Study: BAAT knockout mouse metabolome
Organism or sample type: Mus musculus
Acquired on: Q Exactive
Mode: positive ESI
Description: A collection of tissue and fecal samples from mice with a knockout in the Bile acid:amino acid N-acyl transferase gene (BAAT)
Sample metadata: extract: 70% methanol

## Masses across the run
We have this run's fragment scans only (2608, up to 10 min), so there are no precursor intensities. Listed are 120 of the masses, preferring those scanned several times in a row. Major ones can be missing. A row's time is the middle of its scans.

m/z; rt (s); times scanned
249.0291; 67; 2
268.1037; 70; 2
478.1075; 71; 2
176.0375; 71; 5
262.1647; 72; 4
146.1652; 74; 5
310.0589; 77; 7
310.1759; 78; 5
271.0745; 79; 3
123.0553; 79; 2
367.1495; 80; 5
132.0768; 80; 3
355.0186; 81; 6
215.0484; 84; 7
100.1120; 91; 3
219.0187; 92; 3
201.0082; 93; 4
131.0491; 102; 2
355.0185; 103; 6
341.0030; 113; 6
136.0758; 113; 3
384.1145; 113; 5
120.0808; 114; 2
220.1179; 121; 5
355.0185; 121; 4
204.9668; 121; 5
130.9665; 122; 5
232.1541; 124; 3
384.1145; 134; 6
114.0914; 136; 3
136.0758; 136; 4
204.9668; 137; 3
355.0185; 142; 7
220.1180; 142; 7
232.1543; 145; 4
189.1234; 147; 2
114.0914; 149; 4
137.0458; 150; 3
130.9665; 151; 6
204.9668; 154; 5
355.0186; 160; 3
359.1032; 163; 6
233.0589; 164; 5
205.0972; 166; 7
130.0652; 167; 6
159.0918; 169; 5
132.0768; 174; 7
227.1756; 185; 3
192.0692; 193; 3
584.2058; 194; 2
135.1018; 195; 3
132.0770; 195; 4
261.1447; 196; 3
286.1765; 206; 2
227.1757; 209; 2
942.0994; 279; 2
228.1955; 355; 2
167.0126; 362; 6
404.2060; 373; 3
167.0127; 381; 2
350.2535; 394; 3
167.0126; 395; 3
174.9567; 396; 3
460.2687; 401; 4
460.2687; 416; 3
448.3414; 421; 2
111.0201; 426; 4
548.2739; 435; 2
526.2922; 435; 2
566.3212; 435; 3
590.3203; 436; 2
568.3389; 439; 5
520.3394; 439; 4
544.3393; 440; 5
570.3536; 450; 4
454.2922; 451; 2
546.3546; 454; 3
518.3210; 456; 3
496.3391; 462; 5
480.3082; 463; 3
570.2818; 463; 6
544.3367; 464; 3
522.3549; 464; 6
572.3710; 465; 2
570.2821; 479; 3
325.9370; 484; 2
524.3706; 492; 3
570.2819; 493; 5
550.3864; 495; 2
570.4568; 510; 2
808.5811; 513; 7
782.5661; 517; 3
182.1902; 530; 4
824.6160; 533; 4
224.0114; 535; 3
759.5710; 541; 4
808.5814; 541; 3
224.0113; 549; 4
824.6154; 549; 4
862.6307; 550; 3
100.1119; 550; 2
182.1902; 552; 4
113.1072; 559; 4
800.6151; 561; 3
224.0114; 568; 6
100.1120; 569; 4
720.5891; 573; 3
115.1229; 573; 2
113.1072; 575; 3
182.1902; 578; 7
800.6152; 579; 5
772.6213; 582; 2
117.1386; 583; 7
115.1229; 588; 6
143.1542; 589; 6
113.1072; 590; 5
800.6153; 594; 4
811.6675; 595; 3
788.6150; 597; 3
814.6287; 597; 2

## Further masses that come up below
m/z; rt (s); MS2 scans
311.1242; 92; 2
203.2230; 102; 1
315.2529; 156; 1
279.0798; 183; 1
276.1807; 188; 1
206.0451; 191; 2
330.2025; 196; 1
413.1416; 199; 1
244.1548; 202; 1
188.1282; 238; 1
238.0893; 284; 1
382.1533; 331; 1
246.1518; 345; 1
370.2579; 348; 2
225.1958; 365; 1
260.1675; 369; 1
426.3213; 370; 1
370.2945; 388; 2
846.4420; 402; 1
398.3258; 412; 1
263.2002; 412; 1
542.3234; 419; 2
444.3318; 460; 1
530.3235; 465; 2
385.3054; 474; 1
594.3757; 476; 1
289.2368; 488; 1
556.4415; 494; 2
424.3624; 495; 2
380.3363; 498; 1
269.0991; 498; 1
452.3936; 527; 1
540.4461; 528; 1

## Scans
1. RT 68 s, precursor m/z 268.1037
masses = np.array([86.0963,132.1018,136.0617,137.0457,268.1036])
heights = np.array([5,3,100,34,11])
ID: [M+H]+ of C10H13N5O4, probably Adenosine, Nc1ncnc2c1ncn2C1OC(CO)C(O)C1O.
Peaks: 268.1036 = precursor | 137.0457 = C5H5N4O+ | 136.0617 = C5H6N5+ protonated adenine
Candidates for C10H13N5O4 [M+H]+, with the chance of each: Adenosine, Nc1ncnc2c1ncn2C1OC(CO)C(O)C1O (0.85) | none of these (0.15)

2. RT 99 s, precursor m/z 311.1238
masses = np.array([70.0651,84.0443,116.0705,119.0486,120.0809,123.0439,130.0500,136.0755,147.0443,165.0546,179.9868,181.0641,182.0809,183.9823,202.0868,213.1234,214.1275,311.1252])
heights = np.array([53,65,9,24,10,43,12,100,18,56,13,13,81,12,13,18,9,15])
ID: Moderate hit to Glutamyltyrosine, NC(CCC(=O)NC(Cc1ccc(O)cc1)C(=O)O)C(=O)O; C14H18N2O6 as [M+H]+. The formula is firmer than the structure.
Peaks: 311.1252 = precursor | 202.0868 = C12H12NO2+ | 182.0809 = C9H12NO3+ | 165.0546 = C9H9O3+ | 147.0443 = C9H7O2+ | 136.0755 = C8H10NO+ | 130.0500 = C5H8NO3+ | 123.0439 = C7H7O2+ | 119.0486 = C8H7O+ | 84.0443 = C4H6NO+

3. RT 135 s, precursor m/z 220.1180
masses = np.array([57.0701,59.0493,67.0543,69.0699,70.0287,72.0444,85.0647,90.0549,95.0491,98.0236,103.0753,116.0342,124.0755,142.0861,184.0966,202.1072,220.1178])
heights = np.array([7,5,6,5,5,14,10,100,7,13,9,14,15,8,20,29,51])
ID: Neutral formula C9H17NO5 ([M+H]+); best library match pantothenic acid, SMILES C(=O)(O)CCNC(=O)C(O)C(C)(C)CO.
Peaks: 220.1178 = precursor | 202.1072 = C9H16NO4+ (H2O lost) | 184.0966 = C9H14NO3+ (2 H2O lost) | 142.0861 = C7H12NO2+ (C2H6O3 lost) | 124.0755 = C7H10NO+ | 116.0342 = C4H6NO3+ | 103.0753 = C5H11O2+ | 98.0236 = C4H4NO2+ | 95.0491 = C6H7O+ | 90.0549 = C3H8NO2+ | 85.0647 = C5H9O+ | 72.0444 = C3H6NO+ | 70.0287 = C3H4NO+ | 69.0699 = C5H9+ | 67.0543 = C5H7+ | 59.0493 = C3H7O+ | 57.0701 = C4H9+

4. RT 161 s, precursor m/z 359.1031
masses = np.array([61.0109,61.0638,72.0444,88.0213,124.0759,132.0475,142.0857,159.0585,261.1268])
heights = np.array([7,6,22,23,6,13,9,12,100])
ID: [M+H]+ of C11H23N2O7PS, probably Phosphopantetheine, CC(C)(COP(=O)(O)O)C(O)C(=O)NCCC(=O)NCCS.
Peaks: 261.1268 = C11H21N2O3S+ (H3PO4 lost) | 159.0585 = C6H11N2OS+ | 142.0857 = C7H12NO2+ | 132.0475 = C5H10NOS+ | 124.0759 = C7H10NO+ | 88.0213 = C3H6NS+ | 72.0444 = C3H6NO+ | 61.0638 = C3H9O+ | 61.0109 = C2H5S+
Candidates for C11H23N2O7PS [M+H]+, with the chance of each: Phosphopantetheine, CC(C)(COP(=O)(O)O)C(O)C(=O)NCCC(=O)NCCS (0.82) | none of these (0.18)

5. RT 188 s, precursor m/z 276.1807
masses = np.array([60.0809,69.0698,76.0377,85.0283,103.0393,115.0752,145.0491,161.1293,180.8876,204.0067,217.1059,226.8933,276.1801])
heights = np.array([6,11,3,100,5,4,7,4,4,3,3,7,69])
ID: Level 3: CAR 6:0;O | C13H25NO5 | [M+H]+. The places of the oxygens and of any double bond are not determined.
Peaks: 276.1801 = precursor | 145.0491 = C6H9O4+ | 115.0752 = C6H11O2+ | 103.0393 = C4H7O3+ | 85.0283 = C4H5O2+ | 69.0698 = C5H9+ | 60.0809 = C3H10N+

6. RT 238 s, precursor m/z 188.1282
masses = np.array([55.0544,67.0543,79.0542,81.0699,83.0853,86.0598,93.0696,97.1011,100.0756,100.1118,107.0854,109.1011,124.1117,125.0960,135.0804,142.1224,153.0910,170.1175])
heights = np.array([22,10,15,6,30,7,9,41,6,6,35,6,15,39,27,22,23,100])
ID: [M+H]+ of C9H17NO3; best candidate, uncertain: 9-amino-9-oxononanoic acid, NC(=O)CCCCCCCC(=O)O. Likely class: Fatty Acyls.
Peaks: 170.1175 = C9H16NO2+ (H2O lost) | 153.0910 = C9H13O2+ (H2O + NH3 lost) | 142.1224 = C8H16NO+ (CH2O2 lost) | 135.0804 = C9H11O+ (2 H2O + NH3 lost) | 125.0960 = C8H13O+ (CH5NO2 lost) | 124.1117 = C8H14N+ (CH2O2 + H2O lost) | 109.1011 = C8H13+ (CH5NO3 lost) | 107.0854 = C8H11+ | 100.1118 = C6H14N+ (C3H4O3 lost) | 100.0756 = C5H10NO+ (C4H8O2 lost) | 97.1011 = C7H13+ (C2H5NO3 lost) | 93.0696 = C7H9+ | 86.0598 = C4H8NO+ | 83.0853 = C6H11+ | 81.0699 = C6H9+ | 79.0542 = C6H7+ | 67.0543 = C5H7+ | 55.0544 = C4H7+
Candidates for C9H17NO3 [M+H]+, with the chance of each: 9-amino-9-oxononanoic acid, NC(=O)CCCCCCCC(=O)O (0.52) | 8-amino-7-oxononanoic acid, CC(N)C(=O)CCCCCC(=O)O (0.07) | 8-amino-2-methyl-8-oxooctanoic acid, CC(CCCCCC(N)=O)C(=O)O (0.05) | none of these (0.36)

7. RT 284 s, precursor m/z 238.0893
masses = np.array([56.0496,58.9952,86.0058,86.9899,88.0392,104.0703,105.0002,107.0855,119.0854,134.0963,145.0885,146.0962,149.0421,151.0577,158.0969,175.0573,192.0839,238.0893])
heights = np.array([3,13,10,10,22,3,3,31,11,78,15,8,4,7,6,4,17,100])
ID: Tentatively 2-(3,4-dimethylphenyl)-1,3-thiazolidine-4-carboxylic acid, Cc1ccc(C2NC(C(=O)O)CS2)cc1C or a related isomer (C12H15NO2S, [M+H]+).
Peaks: 238.0893 = precursor | 192.0839 = C11H14NS+ (CH2O2 lost) | 175.0573 = C11H11S+ (CH5NO2 lost) | 158.0969 = C11H12N+ (CH4O2S lost) | 151.0577 = C9H11S+ (C3H5NO2 lost) | 149.0421 = C9H9S+ (C3H7NO2 lost) | 146.0962 = C10H12N+ (C2H4O2S lost) | 145.0885 = C10H11N+• | 134.0963 = C9H12N+ | 119.0854 = C9H11+ | 107.0855 = C8H11+ | 105.0002 = C3H5O2S+ | 104.0703 = C4H10NO2+ | 88.0392 = C3H6NO2+ | 86.9899 = C3H3OS+ | 86.0058 = C3H4NS+ | 58.9952 = C2H3S+ | 56.0496 = C3H6N+

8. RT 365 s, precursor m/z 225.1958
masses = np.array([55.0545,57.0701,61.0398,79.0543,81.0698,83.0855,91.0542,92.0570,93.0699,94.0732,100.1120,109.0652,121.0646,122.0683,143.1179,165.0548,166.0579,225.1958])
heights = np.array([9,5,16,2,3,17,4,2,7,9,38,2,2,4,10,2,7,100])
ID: Dicyclohexylurea, O=C(NC1CCCCC1)NC1CCCCC1; C13H24N2O, [M+H]+. No standard was run.
Peaks: 225.1958 = precursor | 143.1179 = C7H15N2O+ (C6H10 lost) | 121.0646 = C8H9O+ | 109.0652 = C7H9O+ | 100.1120 = C6H14N+ | 93.0699 = C7H9+ | 91.0542 = C7H7+ | 83.0855 = C6H11+ | 81.0698 = C6H9+ | 79.0543 = C6H7+ | 57.0701 = C4H9+ | 55.0545 = C4H7+
Candidates for C13H24N2O [M+H]+, with the chance of each: Dicyclohexylurea, O=C(NC1CCCCC1)NC1CCCCC1 (0.96) | none of these (0.04)

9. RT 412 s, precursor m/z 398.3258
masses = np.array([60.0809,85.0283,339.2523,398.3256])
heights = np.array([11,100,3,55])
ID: acylcarnitine; CAR 16:1; C23H43NO4; [M+H]+. Double-bond position and branching are not determined.
Peaks: 398.3256 = precursor | 85.0283 = C4H5O2+ | 60.0809 = C3H10N+

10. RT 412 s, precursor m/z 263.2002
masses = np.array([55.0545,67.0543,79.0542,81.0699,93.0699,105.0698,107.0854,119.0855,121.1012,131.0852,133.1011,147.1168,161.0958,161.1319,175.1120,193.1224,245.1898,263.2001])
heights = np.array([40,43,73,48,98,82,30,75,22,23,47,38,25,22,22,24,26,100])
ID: Tentatively the lipid FA 17:3;O (C17H28O3, [M+H-H2O]+).
Peaks: 263.2001 = precursor | 245.1898 = C17H25O+ (H2O lost) | 193.1224 = C12H17O2+ (C5H10 lost) | 175.1120 = C12H15O+ (C5H12O lost) | 161.1319 = C12H17+ | 161.0958 = C11H13O+ | 147.1168 = C11H15+ | 133.1011 = C10H13+ | 131.0852 = C10H11+ | 121.1012 = C9H13+ | 119.0855 = C9H11+ | 107.0854 = C8H11+ | 105.0698 = C8H9+ | 93.0699 = C7H9+ | 81.0699 = C6H9+ | 79.0542 = C6H7+ | 67.0543 = C5H7+ | 55.0545 = C4H7+

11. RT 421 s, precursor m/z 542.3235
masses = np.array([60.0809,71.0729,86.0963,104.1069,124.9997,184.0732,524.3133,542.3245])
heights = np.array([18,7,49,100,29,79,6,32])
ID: [M+H]+ of LPC 20:5, C28H48NO7P (rule-based lipid annotation). The chain is known only by its carbons and double bonds.
Peaks: 542.3245 = precursor | 524.3133 = C28H47NO6P+ (H2O lost) | 184.0732 = C5H15NO4P+ | 124.9997 = C2H6O4P+ | 104.1069 = C5H14NO+ | 86.0963 = C5H12N+ | 60.0809 = C3H10N+

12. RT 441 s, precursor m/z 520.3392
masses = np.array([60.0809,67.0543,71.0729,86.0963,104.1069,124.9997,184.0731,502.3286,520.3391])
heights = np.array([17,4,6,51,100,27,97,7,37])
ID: Lipid: LPC 18:2 (C26H50NO7P, [M+H]+). The chain is known only by its carbons and double bonds.
Peaks: 520.3391 = precursor | 502.3286 = C26H49NO6P+ (H2O lost) | 184.0731 = C5H15NO4P+ | 124.9997 = C2H6O4P+ | 104.1069 = C5H14NO+ | 86.0963 = C5H12N+ | 60.0809 = C3H10N+

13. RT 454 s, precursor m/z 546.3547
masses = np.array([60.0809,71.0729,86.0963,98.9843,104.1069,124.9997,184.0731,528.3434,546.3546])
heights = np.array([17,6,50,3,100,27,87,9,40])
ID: Lipid: LPC 20:3 (C28H52NO7P, [M+H]+).
Peaks: 546.3546 = precursor | 528.3434 = C28H51NO6P+ (H2O lost) | 184.0731 = C5H15NO4P+ | 124.9997 = C2H6O4P+ | 104.1069 = C5H14NO+ | 86.0963 = C5H12N+ | 60.0809 = C3H10N+

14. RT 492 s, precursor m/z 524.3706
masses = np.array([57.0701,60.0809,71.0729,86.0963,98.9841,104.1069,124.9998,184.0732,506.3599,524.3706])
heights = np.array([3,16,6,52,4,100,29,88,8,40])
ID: Level 3: LPC 18:0 | C26H54NO7P | [M+H]+.
Peaks: 524.3706 = precursor | 506.3599 = C26H53NO6P+ (H2O lost) | 184.0732 = C5H15NO4P+ | 124.9998 = C2H6O4P+ | 104.1069 = C5H14NO+ | 86.0963 = C5H12N+ | 60.0809 = C3H10N+

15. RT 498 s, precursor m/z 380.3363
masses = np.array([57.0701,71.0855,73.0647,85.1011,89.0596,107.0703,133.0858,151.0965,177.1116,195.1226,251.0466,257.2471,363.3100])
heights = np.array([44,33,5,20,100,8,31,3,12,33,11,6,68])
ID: Likely 3,6,9,12-Tetraoxatetracosan-1-ol, CCCCCCCCCCCCOCCOCCOCCOCCO or a close isomer (C20H42O5, [M+NH4]+).
Peaks: 363.3100 = C20H43O5+ (NH3 lost) | 195.1226 = C8H19O5+ | 107.0703 = C4H11O3+ | 85.1011 = C6H13+ | 73.0647 = C4H9O+ | 71.0855 = C5H11+ | 57.0701 = C4H9+

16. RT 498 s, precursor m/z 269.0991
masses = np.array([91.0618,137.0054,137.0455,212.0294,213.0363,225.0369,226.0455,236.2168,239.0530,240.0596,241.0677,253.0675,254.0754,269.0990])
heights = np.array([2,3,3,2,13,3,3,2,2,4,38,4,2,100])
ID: 2,4-Diethyl-thioxanthen-9-one, CCc1cc(CC)c2sc3ccccc3c(=O)c2c1; C17H16OS, [M+H]+. No standard was run. Likely class: Benzothiophenes.
Peaks: 269.0990 = precursor | 253.0675 = C16H13OS+ (CH4 lost) | 241.0677 = C15H13OS+ (C2H4 lost) | 240.0596 = C15H12OS+• | 225.0369 = C14H9OS+ (C3H8 lost) | 213.0363 = C13H9OS+ (C4H8 lost) | 137.0054 = C7H5OS+
Candidates for C17H16OS [M+H]+, with the chance of each: 2,4-Diethyl-thioxanthen-9-one, CCc1cc(CC)c2sc3ccccc3c(=O)c2c1 (0.95) | none of these (0.05)

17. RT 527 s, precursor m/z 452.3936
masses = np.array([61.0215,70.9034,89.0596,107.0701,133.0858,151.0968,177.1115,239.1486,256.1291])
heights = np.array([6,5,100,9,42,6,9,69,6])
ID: Likely CCCCCCCCCCCCCCOCCOCCOCCOCCOCCO or a close isomer (C24H50O6, [M+NH4]+).
Peaks: 239.1486 = C10H23O6+ | 151.0968 = C6H15O4+ | 107.0701 = C4H11O3+

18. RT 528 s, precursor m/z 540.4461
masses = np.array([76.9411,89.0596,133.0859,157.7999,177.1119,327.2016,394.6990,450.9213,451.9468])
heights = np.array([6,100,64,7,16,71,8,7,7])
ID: Tentatively CCCCCCCCCCCCCCOCCOCCOCCOCCOCCOCCOCCO or a related isomer (C28H58O8, [M+NH4]+). Likely class: Organooxygen compounds.
Peaks: 327.2016 = C14H31O8+

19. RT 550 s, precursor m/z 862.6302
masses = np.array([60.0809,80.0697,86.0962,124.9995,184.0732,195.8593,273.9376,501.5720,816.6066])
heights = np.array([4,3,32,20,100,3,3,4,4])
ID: phosphatidylcholine; PC 42:6; C50H88NO8P; [M+H]+. Sum composition; the individual chains are not resolved.
Peaks: 184.0732 = C5H15NO4P+ | 124.9995 = C2H6O4P+ | 86.0962 = C5H12N+ | 60.0809 = C3H10N+

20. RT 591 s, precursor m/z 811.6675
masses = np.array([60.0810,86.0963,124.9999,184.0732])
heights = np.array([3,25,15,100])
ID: sphingomyelin; SM 42:3;O2; C47H91N2O6P; [M+H]+. Only the total of carbons and double bonds is known.
Peaks: 184.0732 = C5H15NO4P+ | 124.9999 = C2H6O4P+ | 86.0963 = C5H12N+

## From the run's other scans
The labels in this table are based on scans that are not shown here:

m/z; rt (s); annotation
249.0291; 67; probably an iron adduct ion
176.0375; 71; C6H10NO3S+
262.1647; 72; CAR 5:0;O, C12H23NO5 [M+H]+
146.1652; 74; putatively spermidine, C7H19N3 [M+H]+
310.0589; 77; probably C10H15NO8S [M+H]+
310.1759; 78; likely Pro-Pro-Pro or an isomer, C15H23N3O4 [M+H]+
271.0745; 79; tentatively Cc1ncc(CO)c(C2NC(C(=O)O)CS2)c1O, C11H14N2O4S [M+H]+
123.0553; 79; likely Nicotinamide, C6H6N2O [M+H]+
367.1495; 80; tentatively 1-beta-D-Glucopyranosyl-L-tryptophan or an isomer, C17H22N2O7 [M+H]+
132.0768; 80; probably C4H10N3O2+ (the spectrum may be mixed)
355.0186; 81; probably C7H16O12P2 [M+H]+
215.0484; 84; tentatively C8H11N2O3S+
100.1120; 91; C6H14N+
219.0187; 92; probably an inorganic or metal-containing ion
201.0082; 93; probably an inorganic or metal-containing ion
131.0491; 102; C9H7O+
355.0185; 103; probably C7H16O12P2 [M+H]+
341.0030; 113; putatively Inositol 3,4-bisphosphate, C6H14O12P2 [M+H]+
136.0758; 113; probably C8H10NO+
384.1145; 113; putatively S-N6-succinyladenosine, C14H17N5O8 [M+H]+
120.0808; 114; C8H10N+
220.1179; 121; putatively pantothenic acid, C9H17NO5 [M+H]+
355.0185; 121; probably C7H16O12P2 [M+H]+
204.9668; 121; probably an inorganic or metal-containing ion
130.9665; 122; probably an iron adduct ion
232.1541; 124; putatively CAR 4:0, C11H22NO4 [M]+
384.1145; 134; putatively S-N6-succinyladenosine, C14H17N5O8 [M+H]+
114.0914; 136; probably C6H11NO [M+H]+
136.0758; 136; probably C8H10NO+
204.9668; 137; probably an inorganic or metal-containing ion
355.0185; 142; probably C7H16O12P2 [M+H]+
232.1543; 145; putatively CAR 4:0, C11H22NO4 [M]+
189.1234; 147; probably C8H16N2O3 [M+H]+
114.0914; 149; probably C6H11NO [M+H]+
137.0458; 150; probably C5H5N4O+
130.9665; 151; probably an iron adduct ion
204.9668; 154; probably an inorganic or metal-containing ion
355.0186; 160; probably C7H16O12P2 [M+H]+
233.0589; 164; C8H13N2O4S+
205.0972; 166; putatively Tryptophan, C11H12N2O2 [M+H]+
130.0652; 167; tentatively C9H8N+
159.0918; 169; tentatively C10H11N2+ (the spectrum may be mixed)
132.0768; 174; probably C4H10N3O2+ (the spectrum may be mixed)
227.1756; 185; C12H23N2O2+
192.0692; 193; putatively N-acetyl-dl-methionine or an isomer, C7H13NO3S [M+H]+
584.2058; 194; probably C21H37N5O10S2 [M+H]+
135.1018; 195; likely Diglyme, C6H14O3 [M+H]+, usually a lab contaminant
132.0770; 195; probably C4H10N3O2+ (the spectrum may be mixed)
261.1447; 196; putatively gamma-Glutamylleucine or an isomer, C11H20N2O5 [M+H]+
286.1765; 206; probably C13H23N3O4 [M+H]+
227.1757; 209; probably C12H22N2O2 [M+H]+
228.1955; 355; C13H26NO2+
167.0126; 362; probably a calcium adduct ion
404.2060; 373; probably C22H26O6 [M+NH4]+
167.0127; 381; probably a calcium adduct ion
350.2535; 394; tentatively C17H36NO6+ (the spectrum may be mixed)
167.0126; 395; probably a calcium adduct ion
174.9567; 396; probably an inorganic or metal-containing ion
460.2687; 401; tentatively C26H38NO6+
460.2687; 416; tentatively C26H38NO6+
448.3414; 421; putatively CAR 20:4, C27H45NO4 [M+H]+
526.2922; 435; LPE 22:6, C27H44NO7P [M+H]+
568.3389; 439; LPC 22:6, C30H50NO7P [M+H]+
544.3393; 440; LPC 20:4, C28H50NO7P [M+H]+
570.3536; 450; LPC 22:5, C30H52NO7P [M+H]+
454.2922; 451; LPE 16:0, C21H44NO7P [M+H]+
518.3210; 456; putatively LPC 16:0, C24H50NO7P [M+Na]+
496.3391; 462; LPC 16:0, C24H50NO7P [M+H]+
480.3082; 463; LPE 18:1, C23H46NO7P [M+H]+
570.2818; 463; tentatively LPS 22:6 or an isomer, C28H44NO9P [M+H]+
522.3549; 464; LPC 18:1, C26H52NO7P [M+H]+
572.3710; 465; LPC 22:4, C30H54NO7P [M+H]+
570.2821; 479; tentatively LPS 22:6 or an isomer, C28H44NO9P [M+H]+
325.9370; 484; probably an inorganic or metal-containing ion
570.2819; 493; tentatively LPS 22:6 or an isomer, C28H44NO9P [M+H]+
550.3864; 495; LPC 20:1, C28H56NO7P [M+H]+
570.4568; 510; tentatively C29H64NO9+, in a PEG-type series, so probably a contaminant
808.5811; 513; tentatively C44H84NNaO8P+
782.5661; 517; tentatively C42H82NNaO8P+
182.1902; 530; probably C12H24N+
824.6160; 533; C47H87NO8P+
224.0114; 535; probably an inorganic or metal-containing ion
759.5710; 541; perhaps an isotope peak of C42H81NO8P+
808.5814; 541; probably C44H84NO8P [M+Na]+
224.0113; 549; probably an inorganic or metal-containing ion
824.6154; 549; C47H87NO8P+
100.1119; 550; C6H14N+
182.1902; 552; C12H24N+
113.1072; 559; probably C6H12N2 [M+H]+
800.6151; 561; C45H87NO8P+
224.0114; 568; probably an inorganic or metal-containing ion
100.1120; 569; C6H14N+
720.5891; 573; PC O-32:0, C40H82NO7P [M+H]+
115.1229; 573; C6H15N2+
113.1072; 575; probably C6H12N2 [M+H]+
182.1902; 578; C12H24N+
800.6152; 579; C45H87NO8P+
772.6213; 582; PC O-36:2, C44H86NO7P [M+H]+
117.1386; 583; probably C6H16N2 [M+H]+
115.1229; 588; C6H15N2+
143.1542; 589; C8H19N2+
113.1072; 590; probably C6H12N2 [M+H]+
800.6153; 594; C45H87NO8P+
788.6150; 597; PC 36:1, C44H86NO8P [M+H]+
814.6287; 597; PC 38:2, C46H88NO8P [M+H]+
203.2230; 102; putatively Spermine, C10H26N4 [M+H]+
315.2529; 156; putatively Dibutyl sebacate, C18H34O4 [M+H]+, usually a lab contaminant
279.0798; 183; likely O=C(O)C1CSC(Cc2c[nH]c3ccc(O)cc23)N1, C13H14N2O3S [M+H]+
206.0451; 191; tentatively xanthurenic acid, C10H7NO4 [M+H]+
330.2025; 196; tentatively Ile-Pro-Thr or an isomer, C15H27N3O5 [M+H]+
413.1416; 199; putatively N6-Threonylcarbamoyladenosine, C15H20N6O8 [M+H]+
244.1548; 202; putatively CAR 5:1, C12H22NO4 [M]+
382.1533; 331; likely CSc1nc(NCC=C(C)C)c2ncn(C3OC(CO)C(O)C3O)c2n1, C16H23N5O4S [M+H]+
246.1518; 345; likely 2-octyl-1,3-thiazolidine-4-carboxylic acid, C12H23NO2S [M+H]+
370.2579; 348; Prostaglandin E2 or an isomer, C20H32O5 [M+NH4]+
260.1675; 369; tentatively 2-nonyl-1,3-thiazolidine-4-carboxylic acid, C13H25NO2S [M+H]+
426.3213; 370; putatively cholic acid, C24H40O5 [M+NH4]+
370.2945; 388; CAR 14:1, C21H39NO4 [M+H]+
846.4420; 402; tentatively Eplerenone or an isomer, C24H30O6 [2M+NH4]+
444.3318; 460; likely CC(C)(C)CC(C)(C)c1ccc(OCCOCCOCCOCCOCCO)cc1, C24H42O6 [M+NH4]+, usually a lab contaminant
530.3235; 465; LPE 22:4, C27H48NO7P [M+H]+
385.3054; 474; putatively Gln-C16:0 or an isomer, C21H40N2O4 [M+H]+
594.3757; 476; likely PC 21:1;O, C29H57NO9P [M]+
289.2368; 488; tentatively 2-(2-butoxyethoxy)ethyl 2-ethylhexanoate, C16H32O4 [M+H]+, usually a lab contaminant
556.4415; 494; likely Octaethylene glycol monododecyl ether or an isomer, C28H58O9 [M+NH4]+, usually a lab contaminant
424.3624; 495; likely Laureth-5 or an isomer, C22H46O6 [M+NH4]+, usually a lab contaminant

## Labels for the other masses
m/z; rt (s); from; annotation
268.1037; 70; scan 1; likely Adenosine, C10H13N5O4 [M+H]+
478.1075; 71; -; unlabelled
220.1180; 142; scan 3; putatively pantothenic acid, C9H17NO5 [M+H]+
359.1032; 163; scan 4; likely Phosphopantetheine, C11H23N2O7PS [M+H]+
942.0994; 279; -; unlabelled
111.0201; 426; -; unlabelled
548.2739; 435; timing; probably [M+Na]+ of the molecule that gives 526.2922 (LPE 22:6)
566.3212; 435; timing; probably [M+Na]+ of the molecule that gives 544.3393 (LPC 20:4)
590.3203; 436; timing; probably [M+Na]+ of the molecule that gives 568.3389 (LPC 22:6)
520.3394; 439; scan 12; LPC 18:2, C26H50NO7P [M+H]+
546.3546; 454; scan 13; LPC 20:3, C28H52NO7P [M+H]+
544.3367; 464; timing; probably [M+Na]+ of the molecule that gives 522.3549 (LPC 18:1)
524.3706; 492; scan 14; LPC 18:0, C26H54NO7P [M+H]+
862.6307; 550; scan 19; PC 42:6, C50H88NO8P [M+H]+
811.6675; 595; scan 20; SM 42:3;O2, C47H91N2O6P [M+H]+
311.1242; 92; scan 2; tentatively Glutamyltyrosine or an isomer, C14H18N2O6 [M+H]+
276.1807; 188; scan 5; CAR 6:0;O, C13H25NO5 [M+H]+
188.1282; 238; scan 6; tentatively 9-amino-9-oxononanoic acid, C9H17NO3 [M+H]+
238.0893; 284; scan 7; tentatively 2-(3,4-dimethylphenyl)-1,3-thiazolidine-4-carboxylic acid or an isomer, C12H15NO2S [M+H]+
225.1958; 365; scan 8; Dicyclohexylurea, C13H24N2O [M+H]+, usually a lab contaminant
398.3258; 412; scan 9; CAR 16:1, C23H43NO4 [M+H]+
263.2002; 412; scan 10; tentatively FA 17:3;O, C17H28O3 [M+H-H2O]+
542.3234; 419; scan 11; LPC 20:5, C28H48NO7P [M+H]+
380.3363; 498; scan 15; likely 3,6,9,12-Tetraoxatetracosan-1-ol or an isomer, C20H42O5 [M+NH4]+, usually a lab contaminant
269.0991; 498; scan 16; 2,4-Diethyl-thioxanthen-9-one, C17H16OS [M+H]+, usually a lab contaminant
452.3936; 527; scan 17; likely CCCCCCCCCCCCCCOCCOCCOCCOCCOCCO or an isomer, C24H50O6 [M+NH4]+, usually a lab contaminant
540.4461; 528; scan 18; tentatively CCCCCCCCCCCCCCOCCOCCOCCOCCOCCOCCOCCO or an isomer, C28H58O8 [M+NH4]+, usually a lab contaminant

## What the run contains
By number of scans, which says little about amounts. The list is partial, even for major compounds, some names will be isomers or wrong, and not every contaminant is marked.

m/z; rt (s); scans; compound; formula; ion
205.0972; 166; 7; putatively Tryptophan; C11H12N2O2; [M+H]+
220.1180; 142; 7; putatively pantothenic acid; C9H17NO5; [M+H]+
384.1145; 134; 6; putatively S-N6-succinyladenosine; C14H17N5O8; [M+H]+
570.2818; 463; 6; tentatively LPS 22:6 or an isomer; C28H44NO9P; [M+H]+
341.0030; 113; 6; putatively Inositol 3,4-bisphosphate; C6H14O12P2; [M+H]+
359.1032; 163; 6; likely Phosphopantetheine; C11H23N2O7PS; [M+H]+
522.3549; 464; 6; LPC 18:1; C26H52NO7P; [M+H]+
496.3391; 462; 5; LPC 16:0; C24H50NO7P; [M+H]+
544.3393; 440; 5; LPC 20:4; C28H50NO7P; [M+H]+
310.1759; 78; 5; likely Pro-Pro-Pro or an isomer; C15H23N3O4; [M+H]+
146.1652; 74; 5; putatively spermidine; C7H19N3; [M+H]+
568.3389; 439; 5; LPC 22:6; C30H50NO7P; [M+H]+
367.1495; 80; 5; tentatively 1-beta-D-Glucopyranosyl-L-tryptophan or an isomer; C17H22N2O7; [M+H]+
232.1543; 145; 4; putatively CAR 4:0; C11H22NO4; [M]+
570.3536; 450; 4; LPC 22:5; C30H52NO7P; [M+H]+
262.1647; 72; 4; CAR 5:0;O; C12H23NO5; [M+H]+
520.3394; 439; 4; LPC 18:2; C26H50NO7P; [M+H]+
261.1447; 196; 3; putatively gamma-Glutamylleucine or an isomer; C11H20N2O5; [M+H]+
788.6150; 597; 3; PC 36:1; C44H86NO8P; [M+H]+
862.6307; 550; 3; PC 42:6; C50H88NO8P; [M+H]+
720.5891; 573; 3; PC O-32:0; C40H82NO7P; [M+H]+
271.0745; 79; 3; tentatively Cc1ncc(CO)c(C2NC(C(=O)O)CS2)c1O; C11H14N2O4S; [M+H]+
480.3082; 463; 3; LPE 18:1; C23H46NO7P; [M+H]+
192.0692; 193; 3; putatively N-acetyl-dl-methionine or an isomer; C7H13NO3S; [M+H]+
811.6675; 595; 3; SM 42:3;O2; C47H91N2O6P; [M+H]+
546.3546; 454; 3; LPC 20:3; C28H52NO7P; [M+H]+
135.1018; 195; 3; likely Diglyme, usually a lab contaminant; C6H14O3; [M+H]+
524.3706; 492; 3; LPC 18:0; C26H54NO7P; [M+H]+
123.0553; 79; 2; likely Nicotinamide; C6H6N2O; [M+H]+
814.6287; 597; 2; PC 38:2; C46H88NO8P; [M+H]+
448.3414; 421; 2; putatively CAR 20:4; C27H45NO4; [M+H]+
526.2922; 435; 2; LPE 22:6; C27H44NO7P; [M+H]+
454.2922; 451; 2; LPE 16:0; C21H44NO7P; [M+H]+
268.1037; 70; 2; likely Adenosine; C10H13N5O4; [M+H]+
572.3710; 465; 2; LPC 22:4; C30H54NO7P; [M+H]+
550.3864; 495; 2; LPC 20:1; C28H56NO7P; [M+H]+
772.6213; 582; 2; PC O-36:2; C44H86NO7P; [M+H]+
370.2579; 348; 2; Prostaglandin E2 or an isomer; C20H32O5; [M+NH4]+
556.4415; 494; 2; likely Octaethylene glycol monododecyl ether or an isomer, usually a lab contaminant; C28H58O9; [M+NH4]+
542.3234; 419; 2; LPC 20:5; C28H48NO7P; [M+H]+
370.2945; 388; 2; CAR 14:1; C21H39NO4; [M+H]+
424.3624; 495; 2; likely Laureth-5 or an isomer, usually a lab contaminant; C22H46O6; [M+NH4]+
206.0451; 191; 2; tentatively xanthurenic acid; C10H7NO4; [M+H]+
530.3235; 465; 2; LPE 22:4; C27H48NO7P; [M+H]+
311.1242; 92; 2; tentatively Glutamyltyrosine or an isomer; C14H18N2O6; [M+H]+
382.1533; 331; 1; likely CSc1nc(NCC=C(C)C)c2ncn(C3OC(CO)C(O)C3O)c2n1; C16H23N5O4S; [M+H]+
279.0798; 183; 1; likely O=C(O)C1CSC(Cc2c[nH]c3ccc(O)cc23)N1; C13H14N2O3S; [M+H]+
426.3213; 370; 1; putatively cholic acid; C24H40O5; [M+NH4]+
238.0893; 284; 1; tentatively 2-(3,4-dimethylphenyl)-1,3-thiazolidine-4-carboxylic acid or an isomer; C12H15NO2S; [M+H]+
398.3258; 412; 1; CAR 16:1; C23H43NO4; [M+H]+
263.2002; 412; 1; tentatively FA 17:3;O; C17H28O3; [M+H-H2O]+
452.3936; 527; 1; likely CCCCCCCCCCCCCCOCCOCCOCCOCCOCCO or an isomer, usually a lab contaminant; C24H50O6; [M+NH4]+
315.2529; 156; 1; putatively Dibutyl sebacate, usually a lab contaminant; C18H34O4; [M+H]+
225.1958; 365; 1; Dicyclohexylurea, usually a lab contaminant; C13H24N2O; [M+H]+
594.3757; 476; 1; likely PC 21:1;O; C29H57NO9P; [M]+
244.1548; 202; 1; putatively CAR 5:1; C12H22NO4; [M]+
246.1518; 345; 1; likely 2-octyl-1,3-thiazolidine-4-carboxylic acid; C12H23NO2S; [M+H]+
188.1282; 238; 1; tentatively 9-amino-9-oxononanoic acid; C9H17NO3; [M+H]+
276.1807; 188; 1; CAR 6:0;O; C13H25NO5; [M+H]+
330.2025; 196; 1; tentatively Ile-Pro-Thr or an isomer; C15H27N3O5; [M+H]+
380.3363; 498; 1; likely 3,6,9,12-Tetraoxatetracosan-1-ol or an isomer, usually a lab contaminant; C20H42O5; [M+NH4]+
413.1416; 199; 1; putatively N6-Threonylcarbamoyladenosine; C15H20N6O8; [M+H]+
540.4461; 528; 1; tentatively CCCCCCCCCCCCCCOCCOCCOCCOCCOCCOCCOCCO or an isomer, usually a lab contaminant; C28H58O8; [M+NH4]+
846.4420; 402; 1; tentatively Eplerenone or an isomer; C24H30O6; [2M+NH4]+
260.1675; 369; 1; tentatively 2-nonyl-1,3-thiazolidine-4-carboxylic acid; C13H25NO2S; [M+H]+
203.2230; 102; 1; putatively Spermine; C10H26N4; [M+H]+
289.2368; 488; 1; tentatively 2-(2-butoxyethoxy)ethyl 2-ethylhexanoate, usually a lab contaminant; C16H32O4; [M+H]+
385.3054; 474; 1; putatively Gln-C16:0 or an isomer; C21H40N2O4; [M+H]+
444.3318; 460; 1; likely CC(C)(C)CC(C)(C)c1ccc(OCCOCCOCCOCCOCCO)cc1, usually a lab contaminant; C24H42O6; [M+NH4]+
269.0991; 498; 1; 2,4-Diethyl-thioxanthen-9-one, usually a lab contaminant; C17H16OS; [M+H]+